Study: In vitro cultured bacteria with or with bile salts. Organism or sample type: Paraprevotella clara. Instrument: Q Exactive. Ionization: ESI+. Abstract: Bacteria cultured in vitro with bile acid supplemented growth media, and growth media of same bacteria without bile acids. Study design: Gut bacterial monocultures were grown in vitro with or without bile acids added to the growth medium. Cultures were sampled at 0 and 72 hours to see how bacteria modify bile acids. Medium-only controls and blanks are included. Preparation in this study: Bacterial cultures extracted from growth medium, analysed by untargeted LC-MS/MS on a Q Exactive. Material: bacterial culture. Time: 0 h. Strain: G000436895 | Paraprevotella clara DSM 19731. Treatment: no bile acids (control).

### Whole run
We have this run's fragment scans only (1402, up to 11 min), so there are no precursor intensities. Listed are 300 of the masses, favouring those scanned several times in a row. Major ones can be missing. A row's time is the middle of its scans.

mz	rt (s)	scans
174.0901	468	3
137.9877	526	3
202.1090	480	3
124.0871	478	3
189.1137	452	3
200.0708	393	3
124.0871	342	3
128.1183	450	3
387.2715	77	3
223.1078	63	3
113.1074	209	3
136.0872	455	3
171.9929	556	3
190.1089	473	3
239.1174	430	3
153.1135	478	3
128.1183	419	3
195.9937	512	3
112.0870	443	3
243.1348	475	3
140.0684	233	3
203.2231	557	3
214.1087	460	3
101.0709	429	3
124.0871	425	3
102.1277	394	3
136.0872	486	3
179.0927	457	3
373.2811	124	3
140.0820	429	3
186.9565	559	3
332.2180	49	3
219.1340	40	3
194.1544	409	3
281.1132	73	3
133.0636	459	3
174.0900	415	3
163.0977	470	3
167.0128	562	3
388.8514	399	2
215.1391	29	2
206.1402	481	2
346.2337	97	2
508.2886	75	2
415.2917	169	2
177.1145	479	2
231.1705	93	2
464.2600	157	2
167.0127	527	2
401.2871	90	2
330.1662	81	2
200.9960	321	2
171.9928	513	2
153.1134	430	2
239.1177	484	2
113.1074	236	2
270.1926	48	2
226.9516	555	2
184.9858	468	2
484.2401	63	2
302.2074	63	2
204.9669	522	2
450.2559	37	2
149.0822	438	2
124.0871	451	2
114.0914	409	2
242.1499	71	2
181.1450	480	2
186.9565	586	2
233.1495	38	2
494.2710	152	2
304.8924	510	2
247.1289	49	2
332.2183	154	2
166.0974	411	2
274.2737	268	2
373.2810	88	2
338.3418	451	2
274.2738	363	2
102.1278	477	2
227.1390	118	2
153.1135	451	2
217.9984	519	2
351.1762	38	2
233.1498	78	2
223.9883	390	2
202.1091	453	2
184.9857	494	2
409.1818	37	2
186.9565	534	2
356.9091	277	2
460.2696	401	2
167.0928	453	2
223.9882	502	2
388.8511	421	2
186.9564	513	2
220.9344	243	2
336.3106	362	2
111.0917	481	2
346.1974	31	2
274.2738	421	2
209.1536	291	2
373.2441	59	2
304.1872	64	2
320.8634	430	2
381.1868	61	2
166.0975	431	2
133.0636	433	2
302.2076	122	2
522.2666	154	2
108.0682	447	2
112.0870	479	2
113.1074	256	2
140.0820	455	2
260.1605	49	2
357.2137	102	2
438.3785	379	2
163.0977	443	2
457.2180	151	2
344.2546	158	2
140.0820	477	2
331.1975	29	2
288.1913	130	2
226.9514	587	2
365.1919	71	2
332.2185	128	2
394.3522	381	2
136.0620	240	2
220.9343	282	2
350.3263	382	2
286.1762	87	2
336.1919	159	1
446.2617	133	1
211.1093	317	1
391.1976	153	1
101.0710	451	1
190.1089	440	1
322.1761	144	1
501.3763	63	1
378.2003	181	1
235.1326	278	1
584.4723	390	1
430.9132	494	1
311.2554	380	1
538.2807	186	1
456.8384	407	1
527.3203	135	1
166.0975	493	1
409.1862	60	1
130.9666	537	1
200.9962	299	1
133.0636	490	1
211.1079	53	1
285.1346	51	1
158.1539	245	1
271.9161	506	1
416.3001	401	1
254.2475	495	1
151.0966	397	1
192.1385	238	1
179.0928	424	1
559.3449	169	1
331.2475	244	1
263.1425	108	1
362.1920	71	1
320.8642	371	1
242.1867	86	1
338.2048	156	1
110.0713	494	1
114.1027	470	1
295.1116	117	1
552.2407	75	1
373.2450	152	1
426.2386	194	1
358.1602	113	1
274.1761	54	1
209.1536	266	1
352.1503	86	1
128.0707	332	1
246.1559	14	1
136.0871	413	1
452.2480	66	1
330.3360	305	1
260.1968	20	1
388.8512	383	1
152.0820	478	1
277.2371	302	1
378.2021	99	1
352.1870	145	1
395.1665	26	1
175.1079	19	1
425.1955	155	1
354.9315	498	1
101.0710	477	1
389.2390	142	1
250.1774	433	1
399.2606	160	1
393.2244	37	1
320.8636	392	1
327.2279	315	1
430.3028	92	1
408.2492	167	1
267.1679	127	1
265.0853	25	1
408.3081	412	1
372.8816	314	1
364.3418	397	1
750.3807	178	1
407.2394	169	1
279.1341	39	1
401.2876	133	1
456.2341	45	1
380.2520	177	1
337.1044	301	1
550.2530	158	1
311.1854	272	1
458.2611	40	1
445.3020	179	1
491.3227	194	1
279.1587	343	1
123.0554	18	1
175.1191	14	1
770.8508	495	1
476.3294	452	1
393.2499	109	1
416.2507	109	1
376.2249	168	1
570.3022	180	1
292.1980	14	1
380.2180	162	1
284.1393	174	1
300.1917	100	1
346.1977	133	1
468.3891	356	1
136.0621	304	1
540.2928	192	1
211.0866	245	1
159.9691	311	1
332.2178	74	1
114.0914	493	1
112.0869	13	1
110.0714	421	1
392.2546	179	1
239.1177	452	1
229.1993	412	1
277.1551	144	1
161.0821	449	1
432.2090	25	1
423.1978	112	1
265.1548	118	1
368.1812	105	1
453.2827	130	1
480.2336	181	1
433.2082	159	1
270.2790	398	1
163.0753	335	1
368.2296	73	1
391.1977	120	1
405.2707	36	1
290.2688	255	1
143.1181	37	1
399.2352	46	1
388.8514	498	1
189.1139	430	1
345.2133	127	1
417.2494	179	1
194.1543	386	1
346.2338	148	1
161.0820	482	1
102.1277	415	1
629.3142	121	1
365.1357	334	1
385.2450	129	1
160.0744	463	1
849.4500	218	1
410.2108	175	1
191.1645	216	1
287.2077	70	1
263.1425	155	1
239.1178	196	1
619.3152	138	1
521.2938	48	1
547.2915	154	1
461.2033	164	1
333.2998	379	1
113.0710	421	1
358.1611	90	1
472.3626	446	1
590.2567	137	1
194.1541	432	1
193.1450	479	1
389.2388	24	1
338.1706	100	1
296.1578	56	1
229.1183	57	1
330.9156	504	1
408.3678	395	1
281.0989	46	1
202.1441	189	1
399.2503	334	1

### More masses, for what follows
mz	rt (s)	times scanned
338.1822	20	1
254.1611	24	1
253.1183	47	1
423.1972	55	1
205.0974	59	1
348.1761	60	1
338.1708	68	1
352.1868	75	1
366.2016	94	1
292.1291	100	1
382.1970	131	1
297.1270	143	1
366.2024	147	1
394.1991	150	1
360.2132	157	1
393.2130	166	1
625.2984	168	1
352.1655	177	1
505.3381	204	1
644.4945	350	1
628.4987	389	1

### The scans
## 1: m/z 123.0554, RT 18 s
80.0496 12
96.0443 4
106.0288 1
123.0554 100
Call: Best structure, with high confidence: Nicotinamide, NC(=O)c1cccnc1 (C6H6N2O, [M+H]+). Confidence 0.91. Likely class: Pyridines and derivatives.
Chance of each structure for C6H6N2O [M+H]+: Nicotinamide, NC(=O)c1cccnc1, p=0.91 | not listed, p=0.09
Peaks: m/z 123.0554 precursor | m/z 106.0288 C6H4NO+ (loss of NH3) | m/z 96.0443 C5H6NO+ (loss of HCN) | m/z 80.0496 C5H6N+ (loss of HNCO)

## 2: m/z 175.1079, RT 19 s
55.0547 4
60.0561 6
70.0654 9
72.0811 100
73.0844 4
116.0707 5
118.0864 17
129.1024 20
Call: Neutral formula C7H14N2O3 ([M+H]+); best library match Gly-Val, SMILES CC(C)C(NC(=O)CN)C(=O)O. Compound class: Organic acids and derivatives / Carboxylic acids and derivatives.
Peaks: m/z 129.1024 C6H13N2O+ (loss of CH2O2) | m/z 118.0864 C5H12NO2+ from *NC(C(=O)O)C(C)C | m/z 116.0707 C5H10NO2+ from *NC(C(=O)O)C(C)C | m/z 72.0811 C4H10N+ valine immonium | m/z 70.0654 C4H8N+ (loss of C3H7NO3) | m/z 55.0547 C4H7+ (loss of C3H8N2O3)

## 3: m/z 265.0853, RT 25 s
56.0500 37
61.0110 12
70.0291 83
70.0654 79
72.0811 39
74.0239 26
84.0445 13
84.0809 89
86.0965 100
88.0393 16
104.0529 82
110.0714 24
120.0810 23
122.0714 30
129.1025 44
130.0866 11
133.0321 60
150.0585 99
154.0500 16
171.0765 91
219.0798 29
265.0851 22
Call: [M+H]+ of C9H16N2O5S; a weak lead is CSCCC(NC(=O)CC(N)C(=O)O)C(=O)O or something close to it. Confidence 0.51.
Chance of each structure for C9H16N2O5S [M+H]+: CSCCC(NC(=O)CC(N)C(=O)O)C(=O)O, p=0.38 | Asp-Met, CSCCC(NC(=O)C(N)CC(=O)O)C(=O)O, p=0.13 | Methionyl-Aspartate, CSCCC(N)C(=O)NC(CC(=O)O)C(=O)O, p=0.06 | not listed, p=0.43
Peaks: m/z 265.0851 precursor | m/z 219.0798 C8H15N2O3S+ (loss of CH2O2) | m/z 171.0765 C7H11N2O3+ (loss of C2H6O2S) | m/z 154.0500 C7H8NO3+ | m/z 150.0585 C5H12NO2S+ (loss of C4H5NO3) | m/z 133.0321 C5H9O2S+ (loss of C4H8N2O3) | m/z 130.0866 C6H12NO2+ (loss of C3H5NO3S) | m/z 129.1025 C6H13N2O+ (loss of C3H4O4S) | m/z 120.0810 C8H10N+ | m/z 104.0529 C4H10NS+ (loss of C5H7NO5) | m/z 88.0393 C3H6NO2+ (loss of C6H11NO3S) | m/z 86.0965 C5H12N+ (loss of C4H5NO5S) | m/z 84.0809 C5H10N+ (loss of C4H7NO5S) | m/z 84.0445 C4H6NO+ (loss of C5H11NO4S) | m/z 74.0239 C2H4NO2+ (loss of C7H13NO3S) | m/z 72.0811 C4H10N+ (loss of C5H7NO5S) | m/z 70.0654 C4H8N+ (loss of C5H9NO5S) | m/z 70.0291 C3H4NO+ (loss of C6H13NO4S) | m/z 61.0110 C2H5S+ | m/z 56.0500 C3H6N+

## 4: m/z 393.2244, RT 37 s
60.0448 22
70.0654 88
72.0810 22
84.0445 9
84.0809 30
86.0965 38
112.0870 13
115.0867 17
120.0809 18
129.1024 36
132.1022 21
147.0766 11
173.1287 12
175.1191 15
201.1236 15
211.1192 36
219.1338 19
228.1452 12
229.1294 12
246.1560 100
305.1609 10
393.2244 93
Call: [M+H]+ of C18H28N6O4; a weak lead is Ala-Arg-Phe, CC(N)C(=O)NC(CCCN=C(N)N)C(=O)NC(Cc1ccccc1)C(=O)O or something close to it. Confidence 0.52. Likely class: Polypeptides.
Chance of each structure for C18H28N6O4 [M+H]+: Ala-Arg-Phe, CC(N)C(=O)NC(CCCN=C(N)N)C(=O)NC(Cc1ccccc1)C(=O)O, p=0.18 | Phe-Ala-Arg, CC(NC(=O)C(N)Cc1ccccc1)C(=O)NC(CCCNC(=N)N)C(=O)O, p=0.12 | not listed, p=0.70
Peaks: m/z 393.2244 precursor | m/z 305.1609 C15H21N4O3+ (loss of C3H8N2O) | m/z 246.1560 C9H20N5O3+ (loss of C9H9NO) | m/z 229.1294 C9H17N4O3+ (loss of C9H12N2O) | m/z 228.1452 C9H18N5O2+ (loss of C9H11NO2) | m/z 219.1338 C9H19N2O4+ (loss of C9H10N4) | m/z 211.1192 C9H15N4O2+ (loss of C9H14N2O2) | m/z 201.1236 C9H17N2O3+ (loss of C9H12N4O) | m/z 175.1191 C6H15N4O2+ | m/z 173.1287 C8H17N2O2+ | m/z 147.0766 C5H11N2O3+ | m/z 132.1022 C6H14NO2+ | m/z 129.1024 C6H13N2O+ | m/z 120.0809 C8H10N+ | m/z 115.0867 C5H11N2O+ | m/z 112.0870 C5H10N3+ | m/z 86.0965 C5H12N+ | m/z 84.0809 C5H10N+ | m/z 84.0445 C4H6NO+ | m/z 72.0810 C4H10N+ | m/z 70.0654 C4H8N+ | m/z 60.0448 C2H6NO+

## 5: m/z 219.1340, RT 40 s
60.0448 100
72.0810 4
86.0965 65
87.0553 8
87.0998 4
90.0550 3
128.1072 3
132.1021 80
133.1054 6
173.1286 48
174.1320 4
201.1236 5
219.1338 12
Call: Neutral formula C9H18N2O4 ([M+H]+); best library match Serylleucine, SMILES CC(C)CC(NC(=O)C(N)CO)C(=O)O. Stereochemistry is not determined. Belongs to Organic acids and derivatives > Carboxylic acids and derivatives.
Peaks: m/z 219.1338 precursor | m/z 201.1236 C9H17N2O3+ (loss of H2O) | m/z 173.1286 C8H17N2O2+ (loss of CH2O2) | m/z 132.1021 C6H14NO2+ (loss of C3H5NO2) | m/z 128.1072 C7H14NO+ (loss of C2H5NO3) | m/z 90.0550 C3H8NO2+ (loss of C6H11NO2) | m/z 87.0553 C3H7N2O+ (loss of C6H12O3) | m/z 86.0965 C5H12N+ (loss of C4H7NO4) | m/z 72.0810 C4H10N+ (loss of C5H9NO4) | m/z 60.0448 C2H6NO+ (loss of C7H13NO3)

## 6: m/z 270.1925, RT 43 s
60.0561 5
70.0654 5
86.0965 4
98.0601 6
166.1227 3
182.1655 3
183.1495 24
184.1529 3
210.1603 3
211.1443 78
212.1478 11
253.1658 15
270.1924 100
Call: [M+H]+ of C12H23N5O2; a weak lead is cyclo(L-Leu-Arg), CC(C)CC1NC(=O)C(CCCNC(=N)N)NC1=O or something close to it. Confidence 0.51. Likely class: Carboxylic acids and derivatives.
Chance of each structure for C12H23N5O2 [M+H]+: cyclo(L-Leu-Arg), CC(C)CC1NC(=O)C(CCCNC(=N)N)NC1=O, p=0.36 | CCC(C)C1NC(=O)C(CCCNC(=N)N)NC1=O (in silico), p=0.08 | not listed, p=0.56
Peaks: m/z 270.1924 precursor | m/z 253.1658 C12H21N4O2+ (loss of NH3) | m/z 211.1443 C11H19N2O2+ (loss of CH5N3) | m/z 183.1495 C10H19N2O+ (loss of C2H5N3O) | m/z 98.0601 C5H8NO+ (loss of C7H16N4O) | m/z 86.0965 C5H12N+ (loss of C7H12N4O2) | m/z 70.0654 C4H8N+

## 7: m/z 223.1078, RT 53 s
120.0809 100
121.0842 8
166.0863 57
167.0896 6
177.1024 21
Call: [M+H]+ of Glycyl-L-phenylalanine (C11H14N2O3); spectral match. NCC(=O)NC(Cc1ccccc1)C(=O)O. (Organic acids and derivatives > Carboxylic acids and derivatives).
Peaks: m/z 177.1024 C10H13N2O+ (loss of CH2O2) | m/z 166.0863 C9H12NO2+ from *NC(Cc1ccccc1)C(=O)O | m/z 120.0809 C8H10N+ phenylalanine immonium

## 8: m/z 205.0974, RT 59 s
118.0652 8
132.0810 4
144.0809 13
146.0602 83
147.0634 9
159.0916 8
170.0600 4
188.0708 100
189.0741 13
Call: Level 2: Tryptophan | C11H12N2O2 | [M+H]+ | c1(CC(N)C(=O)O)c[nH]c2ccccc12 Alternative with the same formula: O=C(O)CNCc1c[nH]c2ccccc12. Belongs to Organoheterocyclic compounds > Indoles and derivatives.
Peaks: m/z 188.0708 C11H10NO2+ (loss of NH3) | m/z 170.0600 C11H8NO+ (loss of H2O + NH3) | m/z 159.0916 C10H11N2+ (loss of CH2O2) | m/z 146.0602 C9H8NO+ (loss of C2H5NO) | m/z 144.0809 C10H10N+ (loss of CH3NO2) | m/z 132.0810 C9H10N+ (loss of C2H3NO2) | m/z 118.0652 C8H8N+ (loss of C3H5NO2)

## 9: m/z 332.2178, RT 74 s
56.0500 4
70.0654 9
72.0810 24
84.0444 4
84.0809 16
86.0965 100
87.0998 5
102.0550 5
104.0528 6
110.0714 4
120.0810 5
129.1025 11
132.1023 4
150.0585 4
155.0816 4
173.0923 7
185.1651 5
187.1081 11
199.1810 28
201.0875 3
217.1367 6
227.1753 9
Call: [M+H]+ of C15H29N3O5; a weak lead is Leu-Ser-Ile, CCC(C)C(NC(=O)C(CO)NC(=O)C(N)CC(C)C)C(=O)O or something close to it. Confidence 0.52.
Peaks: m/z 227.1753 C12H23N2O2+ (loss of C3H7NO3) | m/z 199.1810 C11H23N2O+ (loss of C4H7NO4) | m/z 187.1081 C8H15N2O3+ (loss of C7H15NO2) | m/z 185.1651 C10H21N2O+ (loss of C5H9NO4) | m/z 173.0923 C7H13N2O3+ (loss of C8H17NO2) | m/z 129.1025 C6H13N2O+ | m/z 120.0810 C8H10N+ | m/z 102.0550 C4H8NO2+ | m/z 86.0965 C5H12N+ | m/z 84.0809 C5H10N+ | m/z 72.0810 C4H10N+ | m/z 70.0654 C4H8N+

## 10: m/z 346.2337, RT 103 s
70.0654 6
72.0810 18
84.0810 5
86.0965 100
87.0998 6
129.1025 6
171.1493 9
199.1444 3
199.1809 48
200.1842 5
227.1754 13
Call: [M+H]+ of C16H31N3O5; a weak lead is Leu-Leu-Thr, CC(C)CC(N)C(=O)NC(CC(C)C)C(=O)NC(C(=O)O)C(C)O or something close to it. Confidence 0.51. Likely class: Polypeptides.
Peaks: m/z 227.1754 C12H23N2O2+ (loss of C4H9NO3) | m/z 199.1809 C11H23N2O+ (loss of C5H9NO4) | m/z 171.1493 C9H19N2O+ (loss of C7H13NO4) | m/z 129.1025 C6H13N2O+ | m/z 86.0965 C5H12N+ | m/z 84.0810 C5H10N+ | m/z 72.0810 C4H10N+ | m/z 70.0654 C4H8N+

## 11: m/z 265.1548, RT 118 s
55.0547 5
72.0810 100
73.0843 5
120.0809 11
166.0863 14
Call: Neutral formula C14H20N2O3 ([M+H]+); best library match Valylphenylalanine, SMILES CC(C)C(N)C(=O)NC(Cc1ccccc1)C(=O)O.
Peaks: m/z 166.0863 C9H12NO2+ from *NC(Cc1ccccc1)C(=O)O | m/z 120.0809 C8H10N+ phenylalanine immonium | m/z 72.0810 C4H10N+ valine immonium | m/z 55.0547 C4H7+

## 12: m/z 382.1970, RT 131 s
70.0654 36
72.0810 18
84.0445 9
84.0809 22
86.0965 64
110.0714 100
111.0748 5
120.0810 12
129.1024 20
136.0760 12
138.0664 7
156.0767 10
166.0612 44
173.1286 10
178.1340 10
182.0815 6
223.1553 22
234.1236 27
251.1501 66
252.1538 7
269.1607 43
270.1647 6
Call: [M+H]+ of C18H27N3O6; a weak lead is Ile-Ser-Tyr, CCC(C)C(N)C(=O)NC(CO)C(=O)NC(Cc1ccc(O)cc1)C(=O)O or something close to it. Confidence 0.51. Likely class: Polypeptides.
Chance of each structure for C18H27N3O6 [M+H]+: Ile-Ser-Tyr, CCC(C)C(N)C(=O)NC(CO)C(=O)NC(Cc1ccc(O)cc1)C(=O)O, p=0.14 | Leu-Ser-Tyr, CC(C)CC(N)C(=O)NC(CO)C(=O)NC(Cc1ccc(O)cc1)C(=O)O, p=0.04 | not listed, p=0.82
Peaks: m/z 251.1501 C11H23O6+ (loss of C7H5N3) | m/z 234.1236 C12H16N3O2+ (loss of C6H12O4) | m/z 182.0815 C9H12NO3+ | m/z 178.1340 C10H16N3+ | m/z 173.1286 C8H17N2O2+ | m/z 166.0612 C7H8N3O2+ | m/z 156.0767 C6H10N3O2+ | m/z 138.0664 C6H8N3O+ | m/z 136.0760 C8H10NO+ | m/z 129.1024 C6H13N2O+ | m/z 120.0810 C8H10N+ | m/z 110.0714 C5H8N3+ | m/z 86.0965 C5H12N+ | m/z 84.0809 C5H10N+ | m/z 84.0445 C4H6NO+ | m/z 72.0810 C4H10N+ | m/z 70.0654 C4H8N+

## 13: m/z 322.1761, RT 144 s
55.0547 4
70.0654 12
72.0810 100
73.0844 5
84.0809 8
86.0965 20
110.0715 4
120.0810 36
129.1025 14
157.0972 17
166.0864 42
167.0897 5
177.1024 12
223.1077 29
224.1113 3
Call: [M+H]+ of C16H23N3O4; a weak lead is Val-Gly-Phe, CC(C)C(N)C(=O)NCC(=O)NC(Cc1ccccc1)C(=O)O or something close to it. Confidence 0.65. Likely class: Polypeptides.
Peaks: m/z 223.1077 C11H15N2O3+ (loss of C5H9NO) | m/z 177.1024 C10H13N2O+ (loss of C6H11NO3) | m/z 166.0864 C9H12NO2+ (loss of C7H12N2O2) | m/z 157.0972 C7H13N2O2+ (loss of C9H11NO2) | m/z 129.1025 C6H13N2O+ (loss of C10H11NO3) | m/z 120.0810 C8H10N+ | m/z 86.0965 C5H12N+ | m/z 84.0809 C5H10N+ | m/z 72.0810 C4H10N+ | m/z 70.0654 C4H8N+ | m/z 55.0547 C4H7+

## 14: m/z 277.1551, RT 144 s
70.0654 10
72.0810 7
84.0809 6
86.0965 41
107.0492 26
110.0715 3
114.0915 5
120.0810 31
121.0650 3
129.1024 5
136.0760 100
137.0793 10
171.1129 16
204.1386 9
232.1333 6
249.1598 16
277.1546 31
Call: [M+H]+ of C15H20N2O3. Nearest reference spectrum Cyclo(Tyr-Leu), C(c1ccc(O)cc1)C1NC(=O)C(CC(C)C)NC1=O; the fit is partial, so an isomer is as likely. Class: Organic acids and derivatives > Carboxylic acids and derivatives.
Peaks: m/z 277.1546 precursor | m/z 249.1598 C14H21N2O2+ (loss of CO) | m/z 232.1333 C14H18NO2+ (loss of CH3NO) | m/z 204.1386 C13H18NO+ (loss of C2H3NO2) | m/z 171.1129 C8H15N2O2+ (loss of C7H6O) | m/z 136.0760 C8H10NO+ (loss of C7H11NO2) | m/z 121.0650 C8H9O+ (loss of C7H12N2O2) | m/z 114.0915 C6H12NO+ (loss of C9H9NO2) | m/z 107.0492 C7H7O+ (loss of C8H14N2O2) | m/z 86.0965 C5H12N+ (loss of C10H9NO3) | m/z 84.0809 C5H10N+ (loss of C10H11NO3)

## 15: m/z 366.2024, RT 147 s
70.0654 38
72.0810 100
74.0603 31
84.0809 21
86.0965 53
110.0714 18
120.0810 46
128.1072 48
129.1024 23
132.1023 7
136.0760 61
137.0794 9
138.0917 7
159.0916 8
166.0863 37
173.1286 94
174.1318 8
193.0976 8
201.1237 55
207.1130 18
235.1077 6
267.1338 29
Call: [M+H]+ of C18H27N3O5; a weak lead is Thr-Val-Phe, CC(C)C(NC(=O)C(N)C(C)O)C(=O)NC(Cc1ccccc1)C(=O)O or something close to it. Confidence 0.57. Likely class: Polypeptides.
Peaks: m/z 267.1338 C13H19N2O4+ (loss of C5H9NO) | m/z 235.1077 C12H15N2O3+ (loss of C6H13NO2) | m/z 207.1130 C11H15N2O2+ (loss of C7H13NO3) | m/z 201.1237 C9H17N2O3+ (loss of C9H11NO2) | m/z 193.0976 C10H13N2O2+ (loss of C8H15NO3) | m/z 173.1286 C8H17N2O2+ (loss of C10H11NO3) | m/z 166.0863 C9H12NO2+ | m/z 159.0916 C10H11N2+ | m/z 138.0917 C8H12NO+ | m/z 136.0760 C8H10NO+ | m/z 132.1023 C6H14NO2+ | m/z 129.1024 C6H13N2O+ | m/z 128.1072 C7H14NO+ | m/z 120.0810 C8H10N+ | m/z 110.0714 C5H8N3+ | m/z 86.0965 C5H12N+ | m/z 84.0809 C5H10N+ | m/z 74.0603 C3H8NO+ | m/z 72.0810 C4H10N+ | m/z 70.0654 C4H8N+

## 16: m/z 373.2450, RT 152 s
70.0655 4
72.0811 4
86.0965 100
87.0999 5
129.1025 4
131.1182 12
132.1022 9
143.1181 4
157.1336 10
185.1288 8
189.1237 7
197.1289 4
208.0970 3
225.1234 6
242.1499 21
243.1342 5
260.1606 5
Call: [M+H]+ of C17H32N4O5; a weak lead is Gln-Leu-Ile, CCC(C)C(NC(=O)C(CC(C)C)NC(=O)C(N)CCC(N)=O)C(=O)O or something close to it. Confidence 0.51. Likely class: Carboxylic acids and derivatives.
Peaks: m/z 260.1606 C11H22N3O4+ (loss of C6H11NO) | m/z 243.1342 C11H19N2O4+ (loss of C6H14N2O) | m/z 242.1499 C11H20N3O3+ (loss of C6H13NO2) | m/z 225.1234 C11H17N2O3+ (loss of C6H16N2O2) | m/z 189.1237 C8H17N2O3+ (loss of C9H16N2O2) | m/z 185.1288 C9H17N2O2+ (loss of C8H16N2O3) | m/z 157.1336 C8H17N2O+ | m/z 132.1022 C6H14NO2+ | m/z 131.1182 C6H15N2O+ | m/z 129.1025 C6H13N2O+ | m/z 86.0965 C5H12N+ | m/z 70.0655 C4H8N+

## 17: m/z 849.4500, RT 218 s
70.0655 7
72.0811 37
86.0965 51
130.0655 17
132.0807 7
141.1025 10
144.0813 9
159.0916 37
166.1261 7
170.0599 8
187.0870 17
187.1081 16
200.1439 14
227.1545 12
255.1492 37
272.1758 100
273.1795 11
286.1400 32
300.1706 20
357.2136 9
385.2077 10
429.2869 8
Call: [M+H]+ of C43H60N8O10; a weak lead is CCC(C)C(NC(=O)C(N)Cc1c[nH]c2ccccc12)C(=O)NC(CC(C)C)C(=O)NCC(=O)NC(CC(=O)O)C(=O)NC(C(=O)NC(Cc1ccccc1)C(=O)O)C(C)C or something close to it. Confidence 0.52.
Peaks: m/z 429.2869 C24H37N4O3+ | m/z 300.1706 C17H22N3O2+ | m/z 286.1400 C12H20N3O5+ | m/z 272.1758 C16H22N3O+ | m/z 255.1492 C16H19N2O+ | m/z 227.1545 C15H19N2+ | m/z 200.1439 C14H18N+ | m/z 187.1081 C8H15N2O3+ | m/z 187.0870 C11H11N2O+ | m/z 170.0599 C11H8NO+ | m/z 159.0916 C10H11N2+ | m/z 144.0813 C10H10N+ | m/z 141.1025 C7H13N2O+ | m/z 132.0807 C9H10N+ | m/z 130.0655 C9H8N+ | m/z 86.0965 C5H12N+ | m/z 72.0811 C4H10N+ | m/z 70.0655 C4H8N+

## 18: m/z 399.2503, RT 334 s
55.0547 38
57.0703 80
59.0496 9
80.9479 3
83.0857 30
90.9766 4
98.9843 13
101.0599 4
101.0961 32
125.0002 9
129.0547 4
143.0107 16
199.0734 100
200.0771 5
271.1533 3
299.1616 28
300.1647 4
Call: Best structure, with high confidence: Tri(butoxyethyl)phosphate, CCCCOCCOP(=O)(OCCOCCCC)OCCOCCCC (C18H39O7P, [M+H]+). Confidence 0.96. Likely class: Organic phosphoric acids and derivatives.
Chance of each structure for C18H39O7P [M+H]+: Tri(butoxyethyl)phosphate, CCCCOCCOP(=O)(OCCOCCCC)OCCOCCCC, p=0.96 | not listed, p=0.04
Peaks: m/z 299.1616 C12H28O6P+ from *OP(=O)(OCCOCCCC)OCCOCCCC | m/z 199.0734 C6H16O5P+ | m/z 143.0107 C2H8O5P+ | m/z 129.0547 C6H9O3+ | m/z 125.0002 C2H6O4P+ | m/z 101.0961 C6H13O+ from *CCOCCCC | m/z 101.0599 C5H9O2+ | m/z 98.9843 H4O4P+ | m/z 83.0857 C6H11+ | m/z 59.0496 C3H7O+ | m/z 57.0703 C4H9+ from *CCCC | m/z 55.0547 C4H7+

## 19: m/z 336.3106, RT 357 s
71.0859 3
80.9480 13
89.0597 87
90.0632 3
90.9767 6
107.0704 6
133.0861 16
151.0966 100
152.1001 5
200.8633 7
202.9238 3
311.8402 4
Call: Likely Triethylene Glycol Monododecyl Ether, CCCCCCCCCCCCOCCOCCOCCO or a close isomer (C18H38O4, [M+NH4]+). Confidence 0.77. Likely class: Organooxygen compounds.
Peaks: m/z 151.0966 C6H15O4+ (loss of C12H27N) | m/z 107.0704 C4H11O3+

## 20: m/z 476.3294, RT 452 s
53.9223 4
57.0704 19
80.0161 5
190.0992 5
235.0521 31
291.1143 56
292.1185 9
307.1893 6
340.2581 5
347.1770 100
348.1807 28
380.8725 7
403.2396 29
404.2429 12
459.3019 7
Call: [M+NH4]+ of C28H43O3P; best candidate, uncertain: bis(2,4-ditert-butylphenyl) hydrogen phosphite, CC(C)(C)c1ccc(OP(O)Oc2ccc(C(C)(C)C)cc2C(C)(C)C)c(C(C)(C)C)c1. Confidence 0.58. Likely class: Benzene and substituted derivatives.
Chance of each structure for C28H43O3P [M+NH4]+: bis(2,4-ditert-butylphenyl) hydrogen phosphite, CC(C)(C)c1ccc(OP(O)Oc2ccc(C(C)(C)C)cc2C(C)(C)C)c(C(C)(C)C)c1, p=0.58 | not listed, p=0.42
Peaks: m/z 459.3019 C28H44O3P+ (loss of NH3) | m/z 403.2396 C24H36O3P+ (loss of C4H11N) | m/z 347.1770 C20H28O3P+ (loss of C8H19N) | m/z 291.1143 C16H20O3P+ (loss of C12H27N) | m/z 235.0521 C12H12O3P+ | m/z 57.0704 C4H9+

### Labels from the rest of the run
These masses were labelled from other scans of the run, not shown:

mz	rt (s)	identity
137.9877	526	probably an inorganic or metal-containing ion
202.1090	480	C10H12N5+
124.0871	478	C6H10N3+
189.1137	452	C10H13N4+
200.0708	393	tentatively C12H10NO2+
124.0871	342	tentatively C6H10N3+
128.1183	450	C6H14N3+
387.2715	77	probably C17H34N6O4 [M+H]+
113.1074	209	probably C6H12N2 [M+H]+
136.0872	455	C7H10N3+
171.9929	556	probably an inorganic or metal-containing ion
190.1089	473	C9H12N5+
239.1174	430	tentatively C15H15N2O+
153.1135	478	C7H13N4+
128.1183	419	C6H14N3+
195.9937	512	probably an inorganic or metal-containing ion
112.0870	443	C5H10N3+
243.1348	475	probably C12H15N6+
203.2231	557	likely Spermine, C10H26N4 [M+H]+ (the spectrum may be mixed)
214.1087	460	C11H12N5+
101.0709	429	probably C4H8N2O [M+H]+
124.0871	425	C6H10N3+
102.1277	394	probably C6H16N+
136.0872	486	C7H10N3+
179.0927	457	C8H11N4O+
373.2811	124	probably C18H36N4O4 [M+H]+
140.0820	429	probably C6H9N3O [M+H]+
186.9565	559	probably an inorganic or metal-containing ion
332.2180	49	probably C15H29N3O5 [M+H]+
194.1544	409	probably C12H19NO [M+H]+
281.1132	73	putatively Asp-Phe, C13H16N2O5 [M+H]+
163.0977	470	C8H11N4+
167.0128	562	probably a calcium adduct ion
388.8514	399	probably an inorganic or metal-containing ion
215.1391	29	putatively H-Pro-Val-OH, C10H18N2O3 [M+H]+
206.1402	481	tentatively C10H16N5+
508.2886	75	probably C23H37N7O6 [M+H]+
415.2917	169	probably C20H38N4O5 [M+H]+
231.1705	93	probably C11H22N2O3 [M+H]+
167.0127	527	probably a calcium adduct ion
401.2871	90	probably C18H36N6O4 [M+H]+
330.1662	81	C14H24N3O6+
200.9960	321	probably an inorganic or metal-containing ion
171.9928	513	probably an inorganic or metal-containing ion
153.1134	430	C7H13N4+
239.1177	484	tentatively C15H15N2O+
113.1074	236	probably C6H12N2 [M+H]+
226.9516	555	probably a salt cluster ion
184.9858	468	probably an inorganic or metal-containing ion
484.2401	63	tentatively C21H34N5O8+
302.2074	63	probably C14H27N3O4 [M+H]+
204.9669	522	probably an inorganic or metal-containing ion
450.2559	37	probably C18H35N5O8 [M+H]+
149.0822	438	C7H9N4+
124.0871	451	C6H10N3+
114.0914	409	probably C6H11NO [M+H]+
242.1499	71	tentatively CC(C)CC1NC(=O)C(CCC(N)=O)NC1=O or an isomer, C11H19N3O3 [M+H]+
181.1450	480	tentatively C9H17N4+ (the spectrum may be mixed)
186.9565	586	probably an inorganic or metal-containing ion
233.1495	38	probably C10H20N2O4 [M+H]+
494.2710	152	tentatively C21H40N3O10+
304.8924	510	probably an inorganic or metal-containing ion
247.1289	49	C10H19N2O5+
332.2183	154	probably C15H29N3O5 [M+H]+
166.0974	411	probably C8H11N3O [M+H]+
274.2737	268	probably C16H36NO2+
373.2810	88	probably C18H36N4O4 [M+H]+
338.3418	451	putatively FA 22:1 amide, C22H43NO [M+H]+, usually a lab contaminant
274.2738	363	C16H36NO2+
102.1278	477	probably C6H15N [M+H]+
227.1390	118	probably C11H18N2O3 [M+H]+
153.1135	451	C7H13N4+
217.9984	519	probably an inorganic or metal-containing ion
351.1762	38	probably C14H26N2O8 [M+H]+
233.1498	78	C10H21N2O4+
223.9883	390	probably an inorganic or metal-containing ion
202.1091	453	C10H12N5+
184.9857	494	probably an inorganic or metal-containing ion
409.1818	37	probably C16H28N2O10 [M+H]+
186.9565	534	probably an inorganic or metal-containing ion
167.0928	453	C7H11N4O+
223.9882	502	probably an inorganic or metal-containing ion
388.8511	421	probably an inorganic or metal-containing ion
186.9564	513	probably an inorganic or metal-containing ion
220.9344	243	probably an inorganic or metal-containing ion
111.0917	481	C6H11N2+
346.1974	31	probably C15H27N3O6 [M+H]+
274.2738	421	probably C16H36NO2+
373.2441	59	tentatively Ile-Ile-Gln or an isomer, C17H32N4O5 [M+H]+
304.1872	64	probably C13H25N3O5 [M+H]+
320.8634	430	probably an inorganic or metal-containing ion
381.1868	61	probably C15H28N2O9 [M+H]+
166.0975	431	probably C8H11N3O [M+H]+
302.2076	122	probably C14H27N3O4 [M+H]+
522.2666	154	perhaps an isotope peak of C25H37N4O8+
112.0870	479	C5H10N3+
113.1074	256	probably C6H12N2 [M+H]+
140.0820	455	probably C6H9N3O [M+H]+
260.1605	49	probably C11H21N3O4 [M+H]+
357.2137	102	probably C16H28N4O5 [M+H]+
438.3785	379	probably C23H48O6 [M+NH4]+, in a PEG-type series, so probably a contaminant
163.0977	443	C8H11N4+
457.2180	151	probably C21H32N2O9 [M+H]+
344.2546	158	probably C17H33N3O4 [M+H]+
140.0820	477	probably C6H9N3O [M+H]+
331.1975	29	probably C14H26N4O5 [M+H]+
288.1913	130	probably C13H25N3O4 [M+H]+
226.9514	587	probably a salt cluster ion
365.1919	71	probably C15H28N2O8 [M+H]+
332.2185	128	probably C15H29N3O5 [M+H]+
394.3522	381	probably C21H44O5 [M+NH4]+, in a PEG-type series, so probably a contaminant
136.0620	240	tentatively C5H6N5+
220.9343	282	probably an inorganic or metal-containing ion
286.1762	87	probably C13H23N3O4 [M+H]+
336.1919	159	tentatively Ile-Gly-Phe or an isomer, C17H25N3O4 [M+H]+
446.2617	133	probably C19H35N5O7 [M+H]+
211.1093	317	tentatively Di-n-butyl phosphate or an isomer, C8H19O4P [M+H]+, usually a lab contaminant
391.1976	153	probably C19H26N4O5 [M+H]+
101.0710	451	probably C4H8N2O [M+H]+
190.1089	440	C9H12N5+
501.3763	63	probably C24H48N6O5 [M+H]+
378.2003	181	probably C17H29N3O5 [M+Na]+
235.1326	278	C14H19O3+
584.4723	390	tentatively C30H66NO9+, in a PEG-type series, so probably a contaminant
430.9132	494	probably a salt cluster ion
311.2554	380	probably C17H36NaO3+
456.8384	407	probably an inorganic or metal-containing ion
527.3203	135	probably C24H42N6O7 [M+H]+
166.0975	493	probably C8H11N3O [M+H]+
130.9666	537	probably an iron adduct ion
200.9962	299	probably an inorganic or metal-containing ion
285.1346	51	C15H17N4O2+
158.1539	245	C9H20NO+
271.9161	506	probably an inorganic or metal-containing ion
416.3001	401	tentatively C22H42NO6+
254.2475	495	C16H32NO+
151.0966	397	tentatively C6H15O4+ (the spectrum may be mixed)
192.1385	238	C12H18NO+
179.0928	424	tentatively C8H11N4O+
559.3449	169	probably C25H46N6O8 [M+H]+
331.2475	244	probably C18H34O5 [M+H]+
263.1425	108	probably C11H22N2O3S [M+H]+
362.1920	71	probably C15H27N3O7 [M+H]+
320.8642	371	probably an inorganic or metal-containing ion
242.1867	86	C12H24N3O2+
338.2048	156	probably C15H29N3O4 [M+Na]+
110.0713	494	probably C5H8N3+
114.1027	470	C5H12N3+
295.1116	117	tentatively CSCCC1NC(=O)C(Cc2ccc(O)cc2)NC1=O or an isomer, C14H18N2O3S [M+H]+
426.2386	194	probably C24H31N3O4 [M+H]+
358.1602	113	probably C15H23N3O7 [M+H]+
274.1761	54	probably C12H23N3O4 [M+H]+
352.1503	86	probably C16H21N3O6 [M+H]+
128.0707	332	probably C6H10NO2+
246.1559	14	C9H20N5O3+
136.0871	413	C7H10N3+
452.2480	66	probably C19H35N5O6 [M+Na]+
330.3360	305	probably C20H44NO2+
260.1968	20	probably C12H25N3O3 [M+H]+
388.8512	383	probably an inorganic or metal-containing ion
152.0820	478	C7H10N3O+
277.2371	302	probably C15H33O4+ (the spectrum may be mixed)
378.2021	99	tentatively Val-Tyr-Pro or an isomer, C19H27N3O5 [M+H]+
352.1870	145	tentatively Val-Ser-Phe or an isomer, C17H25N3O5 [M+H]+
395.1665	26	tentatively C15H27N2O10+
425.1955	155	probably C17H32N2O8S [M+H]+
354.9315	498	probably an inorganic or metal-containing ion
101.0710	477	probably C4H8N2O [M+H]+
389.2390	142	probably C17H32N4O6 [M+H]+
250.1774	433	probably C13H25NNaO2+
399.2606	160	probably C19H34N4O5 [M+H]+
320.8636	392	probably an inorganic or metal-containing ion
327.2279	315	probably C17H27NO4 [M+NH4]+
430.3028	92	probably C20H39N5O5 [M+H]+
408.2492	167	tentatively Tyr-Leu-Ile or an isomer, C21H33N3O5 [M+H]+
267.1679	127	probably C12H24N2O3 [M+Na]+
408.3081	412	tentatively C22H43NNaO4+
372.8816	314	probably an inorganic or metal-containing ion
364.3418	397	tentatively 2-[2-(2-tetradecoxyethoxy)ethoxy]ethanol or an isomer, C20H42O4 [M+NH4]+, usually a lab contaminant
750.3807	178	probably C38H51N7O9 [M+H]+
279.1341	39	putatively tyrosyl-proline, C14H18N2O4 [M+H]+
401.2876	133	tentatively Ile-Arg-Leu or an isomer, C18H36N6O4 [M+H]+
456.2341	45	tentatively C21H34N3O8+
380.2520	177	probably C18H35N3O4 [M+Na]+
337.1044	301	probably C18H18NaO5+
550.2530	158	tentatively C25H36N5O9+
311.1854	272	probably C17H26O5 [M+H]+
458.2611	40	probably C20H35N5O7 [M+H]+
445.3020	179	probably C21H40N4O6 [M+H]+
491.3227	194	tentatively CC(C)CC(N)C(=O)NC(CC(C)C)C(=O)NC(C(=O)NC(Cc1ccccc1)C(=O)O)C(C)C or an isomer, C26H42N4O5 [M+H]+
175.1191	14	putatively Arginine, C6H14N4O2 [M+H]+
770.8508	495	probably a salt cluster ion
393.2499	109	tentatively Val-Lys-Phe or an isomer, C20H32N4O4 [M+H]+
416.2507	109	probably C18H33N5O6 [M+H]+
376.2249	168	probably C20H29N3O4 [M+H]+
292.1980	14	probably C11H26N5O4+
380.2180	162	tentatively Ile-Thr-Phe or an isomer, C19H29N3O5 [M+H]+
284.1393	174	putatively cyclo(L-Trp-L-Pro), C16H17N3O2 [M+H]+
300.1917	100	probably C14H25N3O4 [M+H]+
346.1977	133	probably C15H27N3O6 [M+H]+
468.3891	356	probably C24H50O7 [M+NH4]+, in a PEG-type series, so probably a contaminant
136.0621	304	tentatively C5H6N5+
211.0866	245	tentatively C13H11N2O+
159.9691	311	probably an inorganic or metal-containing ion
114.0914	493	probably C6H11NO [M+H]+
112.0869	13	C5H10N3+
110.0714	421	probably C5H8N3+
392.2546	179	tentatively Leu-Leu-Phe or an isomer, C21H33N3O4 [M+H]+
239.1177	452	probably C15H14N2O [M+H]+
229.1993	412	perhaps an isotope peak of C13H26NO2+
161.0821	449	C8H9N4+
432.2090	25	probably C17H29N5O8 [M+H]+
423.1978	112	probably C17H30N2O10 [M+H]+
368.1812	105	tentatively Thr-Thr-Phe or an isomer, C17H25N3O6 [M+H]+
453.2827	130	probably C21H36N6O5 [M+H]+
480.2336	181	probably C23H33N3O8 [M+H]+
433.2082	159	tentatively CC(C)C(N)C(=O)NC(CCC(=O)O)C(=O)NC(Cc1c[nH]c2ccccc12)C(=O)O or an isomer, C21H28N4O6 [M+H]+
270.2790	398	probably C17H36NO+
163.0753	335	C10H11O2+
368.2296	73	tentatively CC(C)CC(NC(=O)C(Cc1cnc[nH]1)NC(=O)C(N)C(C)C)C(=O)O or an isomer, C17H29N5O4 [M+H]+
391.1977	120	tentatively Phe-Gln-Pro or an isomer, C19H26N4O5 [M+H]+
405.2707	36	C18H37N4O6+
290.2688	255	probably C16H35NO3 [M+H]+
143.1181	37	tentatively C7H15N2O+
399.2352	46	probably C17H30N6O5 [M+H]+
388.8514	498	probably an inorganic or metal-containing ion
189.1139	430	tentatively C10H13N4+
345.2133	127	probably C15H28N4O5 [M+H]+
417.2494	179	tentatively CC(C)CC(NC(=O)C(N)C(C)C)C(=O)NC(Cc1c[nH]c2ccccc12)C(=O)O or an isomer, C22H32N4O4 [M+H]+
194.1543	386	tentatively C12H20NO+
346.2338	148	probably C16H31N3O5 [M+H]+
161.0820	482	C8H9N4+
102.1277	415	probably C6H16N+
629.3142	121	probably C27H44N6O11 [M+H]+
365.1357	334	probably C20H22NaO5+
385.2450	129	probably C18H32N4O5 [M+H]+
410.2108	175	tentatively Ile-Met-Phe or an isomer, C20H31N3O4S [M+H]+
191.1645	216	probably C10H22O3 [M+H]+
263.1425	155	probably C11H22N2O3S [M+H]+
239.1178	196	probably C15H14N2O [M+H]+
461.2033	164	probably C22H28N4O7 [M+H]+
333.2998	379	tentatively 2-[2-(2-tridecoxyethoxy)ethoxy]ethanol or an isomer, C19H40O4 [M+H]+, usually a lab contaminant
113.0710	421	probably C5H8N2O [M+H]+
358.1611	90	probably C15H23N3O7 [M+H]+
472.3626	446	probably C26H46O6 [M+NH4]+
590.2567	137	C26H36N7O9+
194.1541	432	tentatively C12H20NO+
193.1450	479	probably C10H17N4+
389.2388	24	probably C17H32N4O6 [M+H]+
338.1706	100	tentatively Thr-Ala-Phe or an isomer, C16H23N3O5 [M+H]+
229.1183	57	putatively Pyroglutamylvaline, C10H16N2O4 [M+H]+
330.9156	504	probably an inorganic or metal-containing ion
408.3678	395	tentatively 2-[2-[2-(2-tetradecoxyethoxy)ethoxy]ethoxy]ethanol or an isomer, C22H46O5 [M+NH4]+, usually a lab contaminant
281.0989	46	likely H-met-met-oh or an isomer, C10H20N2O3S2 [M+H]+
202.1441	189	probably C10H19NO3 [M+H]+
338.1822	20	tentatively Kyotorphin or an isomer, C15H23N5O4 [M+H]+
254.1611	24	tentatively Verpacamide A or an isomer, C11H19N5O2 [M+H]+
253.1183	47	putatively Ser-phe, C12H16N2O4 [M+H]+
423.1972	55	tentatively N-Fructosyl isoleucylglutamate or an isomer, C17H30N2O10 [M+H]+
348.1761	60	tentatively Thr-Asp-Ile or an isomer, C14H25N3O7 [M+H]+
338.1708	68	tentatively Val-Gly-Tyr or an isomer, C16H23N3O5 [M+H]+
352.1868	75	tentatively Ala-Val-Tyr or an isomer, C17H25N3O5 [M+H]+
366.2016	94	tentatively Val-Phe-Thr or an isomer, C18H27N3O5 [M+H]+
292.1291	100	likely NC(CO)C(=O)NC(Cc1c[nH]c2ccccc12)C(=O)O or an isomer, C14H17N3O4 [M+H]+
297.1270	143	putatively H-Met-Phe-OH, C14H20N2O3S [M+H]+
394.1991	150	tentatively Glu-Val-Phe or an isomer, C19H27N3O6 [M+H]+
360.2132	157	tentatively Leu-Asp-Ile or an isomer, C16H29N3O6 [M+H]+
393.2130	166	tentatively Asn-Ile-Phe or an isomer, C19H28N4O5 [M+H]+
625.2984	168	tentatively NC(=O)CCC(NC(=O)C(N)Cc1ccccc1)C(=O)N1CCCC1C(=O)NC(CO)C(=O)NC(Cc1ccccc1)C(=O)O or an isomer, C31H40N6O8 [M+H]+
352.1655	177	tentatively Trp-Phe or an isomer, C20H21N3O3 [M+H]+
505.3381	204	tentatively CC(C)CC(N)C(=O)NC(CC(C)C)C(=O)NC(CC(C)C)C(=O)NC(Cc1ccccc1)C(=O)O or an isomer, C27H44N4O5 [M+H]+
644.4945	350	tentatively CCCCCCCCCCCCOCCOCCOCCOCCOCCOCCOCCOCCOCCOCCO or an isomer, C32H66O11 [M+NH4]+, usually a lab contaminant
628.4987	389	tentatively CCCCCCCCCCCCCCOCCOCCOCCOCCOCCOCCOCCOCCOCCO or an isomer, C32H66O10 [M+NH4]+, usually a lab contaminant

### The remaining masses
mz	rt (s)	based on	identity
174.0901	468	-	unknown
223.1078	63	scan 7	putatively Glycyl-L-phenylalanine, C11H14N2O3 [M+H]+
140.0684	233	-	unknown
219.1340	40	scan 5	putatively Serylleucine or an isomer, C9H18N2O4 [M+H]+
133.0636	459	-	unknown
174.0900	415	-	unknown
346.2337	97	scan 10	tentatively Leu-Leu-Thr or an isomer, C16H31N3O5 [M+H]+
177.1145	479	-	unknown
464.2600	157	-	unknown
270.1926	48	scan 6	tentatively cyclo(L-Leu-Arg) or an isomer, C12H23N5O2 [M+H]+
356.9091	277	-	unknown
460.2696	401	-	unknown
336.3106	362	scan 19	likely Triethylene Glycol Monododecyl Ether or an isomer, C18H38O4 [M+NH4]+, usually a lab contaminant
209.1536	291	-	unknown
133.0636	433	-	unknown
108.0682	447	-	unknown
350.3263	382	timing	probably [M+NH4]+ of the molecule that gives 333.2998 (tentatively 2-[2-(2-tridecoxyethoxy)ethoxy]ethanol or an isomer), usually a lab contaminant
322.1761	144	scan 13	tentatively Val-Gly-Phe or an isomer, C16H23N3O4 [M+H]+
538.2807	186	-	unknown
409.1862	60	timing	probably [2M+H]+ of the molecule that gives 205.0974 (putatively Tryptophan or an isomer)
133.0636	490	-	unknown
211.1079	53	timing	probably [M+H-H2O]+ of the molecule that gives 229.1183 (putatively Pyroglutamylvaline)
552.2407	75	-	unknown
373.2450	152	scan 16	tentatively Gln-Leu-Ile or an isomer, C17H32N4O5 [M+H]+
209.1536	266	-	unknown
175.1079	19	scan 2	putatively Gly-Val, C7H14N2O3 [M+H]+
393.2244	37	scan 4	tentatively Ala-Arg-Phe or an isomer, C18H28N6O4 [M+H]+
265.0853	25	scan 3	tentatively CSCCC(NC(=O)CC(N)C(=O)O)C(=O)O or an isomer, C9H16N2O5S [M+H]+
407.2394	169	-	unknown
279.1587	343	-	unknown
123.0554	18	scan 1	Nicotinamide, C6H6N2O [M+H]+
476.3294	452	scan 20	tentatively bis(2,4-ditert-butylphenyl) hydrogen phosphite, C28H43O3P [M+NH4]+, usually a lab contaminant
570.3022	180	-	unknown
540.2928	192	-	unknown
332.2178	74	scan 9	tentatively Leu-Ser-Ile or an isomer, C15H29N3O5 [M+H]+
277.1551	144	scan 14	tentatively Cyclo(Tyr-Leu) or an isomer, C15H20N2O3 [M+H]+
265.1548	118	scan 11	putatively Valylphenylalanine, C14H20N2O3 [M+H]+
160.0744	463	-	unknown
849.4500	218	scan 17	tentatively CCC(C)C(NC(=O)C(N)Cc1c[nH]c2ccccc12)C(=O)NC(CC(C)C)C(=O)NCC(=O)NC(CC(=O)O)C(=O)NC(C(=O)NC(Cc1ccccc1)C(=O)O)C(C)C or an isomer, C43H60N8O10 [M+H]+
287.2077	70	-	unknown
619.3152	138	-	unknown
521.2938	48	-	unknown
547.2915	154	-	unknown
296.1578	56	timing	probably [M+Na]+ of the molecule that gives 274.1761 (C12H23N3O4)
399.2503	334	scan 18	Tri(butoxyethyl)phosphate, C18H39O7P [M+H]+, usually a lab contaminant
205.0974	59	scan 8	putatively Tryptophan or an isomer, C11H12N2O2 [M+H]+
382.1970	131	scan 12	tentatively Ile-Ser-Tyr or an isomer, C18H27N3O6 [M+H]+
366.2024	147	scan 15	tentatively Thr-Val-Phe or an isomer, C18H27N3O5 [M+H]+

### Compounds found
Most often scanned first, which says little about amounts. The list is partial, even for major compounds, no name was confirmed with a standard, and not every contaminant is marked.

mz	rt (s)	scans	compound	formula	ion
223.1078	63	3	putatively Glycyl-L-phenylalanine	C11H14N2O3	[M+H]+
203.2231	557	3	likely Spermine (the spectrum may be mixed)	C10H26N4	[M+H]+
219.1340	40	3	putatively Serylleucine or an isomer	C9H18N2O4	[M+H]+
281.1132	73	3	putatively Asp-Phe	C13H16N2O5	[M+H]+
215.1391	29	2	putatively H-Pro-Val-OH	C10H18N2O3	[M+H]+
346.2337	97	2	tentatively Leu-Leu-Thr or an isomer	C16H31N3O5	[M+H]+
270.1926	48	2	tentatively cyclo(L-Leu-Arg) or an isomer	C12H23N5O2	[M+H]+
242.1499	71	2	tentatively CC(C)CC1NC(=O)C(CCC(N)=O)NC1=O or an isomer	C11H19N3O3	[M+H]+
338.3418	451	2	putatively FA 22:1 amide, usually a lab contaminant	C22H43NO	[M+H]+
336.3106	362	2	likely Triethylene Glycol Monododecyl Ether or an isomer, usually a lab contaminant	C18H38O4	[M+NH4]+
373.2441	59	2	tentatively Ile-Ile-Gln or an isomer	C17H32N4O5	[M+H]+
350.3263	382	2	tentatively 2-[2-(2-tridecoxyethoxy)ethoxy]ethanol or an isomer, usually a lab contaminant	C19H40O4	probably [M+NH4]+
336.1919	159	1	tentatively Ile-Gly-Phe or an isomer	C17H25N3O4	[M+H]+
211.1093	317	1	tentatively Di-n-butyl phosphate or an isomer, usually a lab contaminant	C8H19O4P	[M+H]+
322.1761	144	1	tentatively Val-Gly-Phe or an isomer	C16H23N3O4	[M+H]+
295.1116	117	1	tentatively CSCCC1NC(=O)C(Cc2ccc(O)cc2)NC1=O or an isomer	C14H18N2O3S	[M+H]+
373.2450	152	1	tentatively Gln-Leu-Ile or an isomer	C17H32N4O5	[M+H]+
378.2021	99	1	tentatively Val-Tyr-Pro or an isomer	C19H27N3O5	[M+H]+
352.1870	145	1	tentatively Val-Ser-Phe or an isomer	C17H25N3O5	[M+H]+
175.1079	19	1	putatively Gly-Val	C7H14N2O3	[M+H]+
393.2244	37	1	tentatively Ala-Arg-Phe or an isomer	C18H28N6O4	[M+H]+
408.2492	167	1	tentatively Tyr-Leu-Ile or an isomer	C21H33N3O5	[M+H]+
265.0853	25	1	tentatively CSCCC(NC(=O)CC(N)C(=O)O)C(=O)O or an isomer	C9H16N2O5S	[M+H]+
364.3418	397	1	tentatively 2-[2-(2-tetradecoxyethoxy)ethoxy]ethanol or an isomer, usually a lab contaminant	C20H42O4	[M+NH4]+
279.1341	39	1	putatively tyrosyl-proline	C14H18N2O4	[M+H]+
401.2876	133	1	tentatively Ile-Arg-Leu or an isomer	C18H36N6O4	[M+H]+
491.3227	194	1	tentatively CC(C)CC(N)C(=O)NC(CC(C)C)C(=O)NC(C(=O)NC(Cc1ccccc1)C(=O)O)C(C)C or an isomer	C26H42N4O5	[M+H]+
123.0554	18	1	Nicotinamide	C6H6N2O	[M+H]+
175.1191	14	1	putatively Arginine	C6H14N4O2	[M+H]+
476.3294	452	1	tentatively bis(2,4-ditert-butylphenyl) hydrogen phosphite, usually a lab contaminant	C28H43O3P	[M+NH4]+
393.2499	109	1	tentatively Val-Lys-Phe or an isomer	C20H32N4O4	[M+H]+
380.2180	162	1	tentatively Ile-Thr-Phe or an isomer	C19H29N3O5	[M+H]+
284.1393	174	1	putatively cyclo(L-Trp-L-Pro)	C16H17N3O2	[M+H]+
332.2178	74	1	tentatively Leu-Ser-Ile or an isomer	C15H29N3O5	[M+H]+
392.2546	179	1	tentatively Leu-Leu-Phe or an isomer	C21H33N3O4	[M+H]+
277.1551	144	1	tentatively Cyclo(Tyr-Leu) or an isomer	C15H20N2O3	[M+H]+
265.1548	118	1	putatively Valylphenylalanine	C14H20N2O3	[M+H]+
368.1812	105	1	tentatively Thr-Thr-Phe or an isomer	C17H25N3O6	[M+H]+
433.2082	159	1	tentatively CC(C)C(N)C(=O)NC(CCC(=O)O)C(=O)NC(Cc1c[nH]c2ccccc12)C(=O)O or an isomer	C21H28N4O6	[M+H]+
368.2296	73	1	tentatively CC(C)CC(NC(=O)C(Cc1cnc[nH]1)NC(=O)C(N)C(C)C)C(=O)O or an isomer	C17H29N5O4	[M+H]+
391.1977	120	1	tentatively Phe-Gln-Pro or an isomer	C19H26N4O5	[M+H]+
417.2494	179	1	tentatively CC(C)CC(NC(=O)C(N)C(C)C)C(=O)NC(Cc1c[nH]c2ccccc12)C(=O)O or an isomer	C22H32N4O4	[M+H]+
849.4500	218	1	tentatively CCC(C)C(NC(=O)C(N)Cc1c[nH]c2ccccc12)C(=O)NC(CC(C)C)C(=O)NCC(=O)NC(CC(=O)O)C(=O)NC(C(=O)NC(Cc1ccccc1)C(=O)O)C(C)C or an isomer	C43H60N8O10	[M+H]+
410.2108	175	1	tentatively Ile-Met-Phe or an isomer	C20H31N3O4S	[M+H]+
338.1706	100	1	tentatively Thr-Ala-Phe or an isomer	C16H23N3O5	[M+H]+
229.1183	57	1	putatively Pyroglutamylvaline	C10H16N2O4	[M+H]+
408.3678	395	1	tentatively 2-[2-[2-(2-tetradecoxyethoxy)ethoxy]ethoxy]ethanol or an isomer, usually a lab contaminant	C22H46O5	[M+NH4]+
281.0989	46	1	likely H-met-met-oh or an isomer	C10H20N2O3S2	[M+H]+
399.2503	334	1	Tri(butoxyethyl)phosphate, usually a lab contaminant	C18H39O7P	[M+H]+
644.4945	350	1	tentatively CCCCCCCCCCCCOCCOCCOCCOCCOCCOCCOCCOCCOCCOCCO or an isomer, usually a lab contaminant	C32H66O11	[M+NH4]+
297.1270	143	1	putatively H-Met-Phe-OH	C14H20N2O3S	[M+H]+
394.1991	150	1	tentatively Glu-Val-Phe or an isomer	C19H27N3O6	[M+H]+
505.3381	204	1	tentatively CC(C)CC(N)C(=O)NC(CC(C)C)C(=O)NC(CC(C)C)C(=O)NC(Cc1ccccc1)C(=O)O or an isomer	C27H44N4O5	[M+H]+
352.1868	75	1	tentatively Ala-Val-Tyr or an isomer	C17H25N3O5	[M+H]+
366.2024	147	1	tentatively Thr-Val-Phe or an isomer	C18H27N3O5	[M+H]+
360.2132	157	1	tentatively Leu-Asp-Ile or an isomer	C16H29N3O6	[M+H]+
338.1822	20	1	tentatively Kyotorphin or an isomer	C15H23N5O4	[M+H]+
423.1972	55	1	tentatively N-Fructosyl isoleucylglutamate or an isomer	C17H30N2O10	[M+H]+
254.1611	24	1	tentatively Verpacamide A or an isomer	C11H19N5O2	[M+H]+
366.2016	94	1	tentatively Val-Phe-Thr or an isomer	C18H27N3O5	[M+H]+
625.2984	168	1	tentatively NC(=O)CCC(NC(=O)C(N)Cc1ccccc1)C(=O)N1CCCC1C(=O)NC(CO)C(=O)NC(Cc1ccccc1)C(=O)O or an isomer	C31H40N6O8	[M+H]+
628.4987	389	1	tentatively CCCCCCCCCCCCCCOCCOCCOCCOCCOCCOCCOCCOCCOCCO or an isomer, usually a lab contaminant	C32H66O10	[M+NH4]+
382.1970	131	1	tentatively Ile-Ser-Tyr or an isomer	C18H27N3O6	[M+H]+
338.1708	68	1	tentatively Val-Gly-Tyr or an isomer	C16H23N3O5	[M+H]+
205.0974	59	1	putatively Tryptophan or an isomer	C11H12N2O2	[M+H]+
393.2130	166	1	tentatively Asn-Ile-Phe or an isomer	C19H28N4O5	[M+H]+
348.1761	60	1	tentatively Thr-Asp-Ile or an isomer	C14H25N3O7	[M+H]+
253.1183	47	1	putatively Ser-phe	C12H16N2O4	[M+H]+
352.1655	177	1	tentatively Trp-Phe or an isomer	C20H21N3O3	[M+H]+
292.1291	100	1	likely NC(CO)C(=O)NC(Cc1c[nH]c2ccccc12)C(=O)O or an isomer	C14H17N3O4	[M+H]+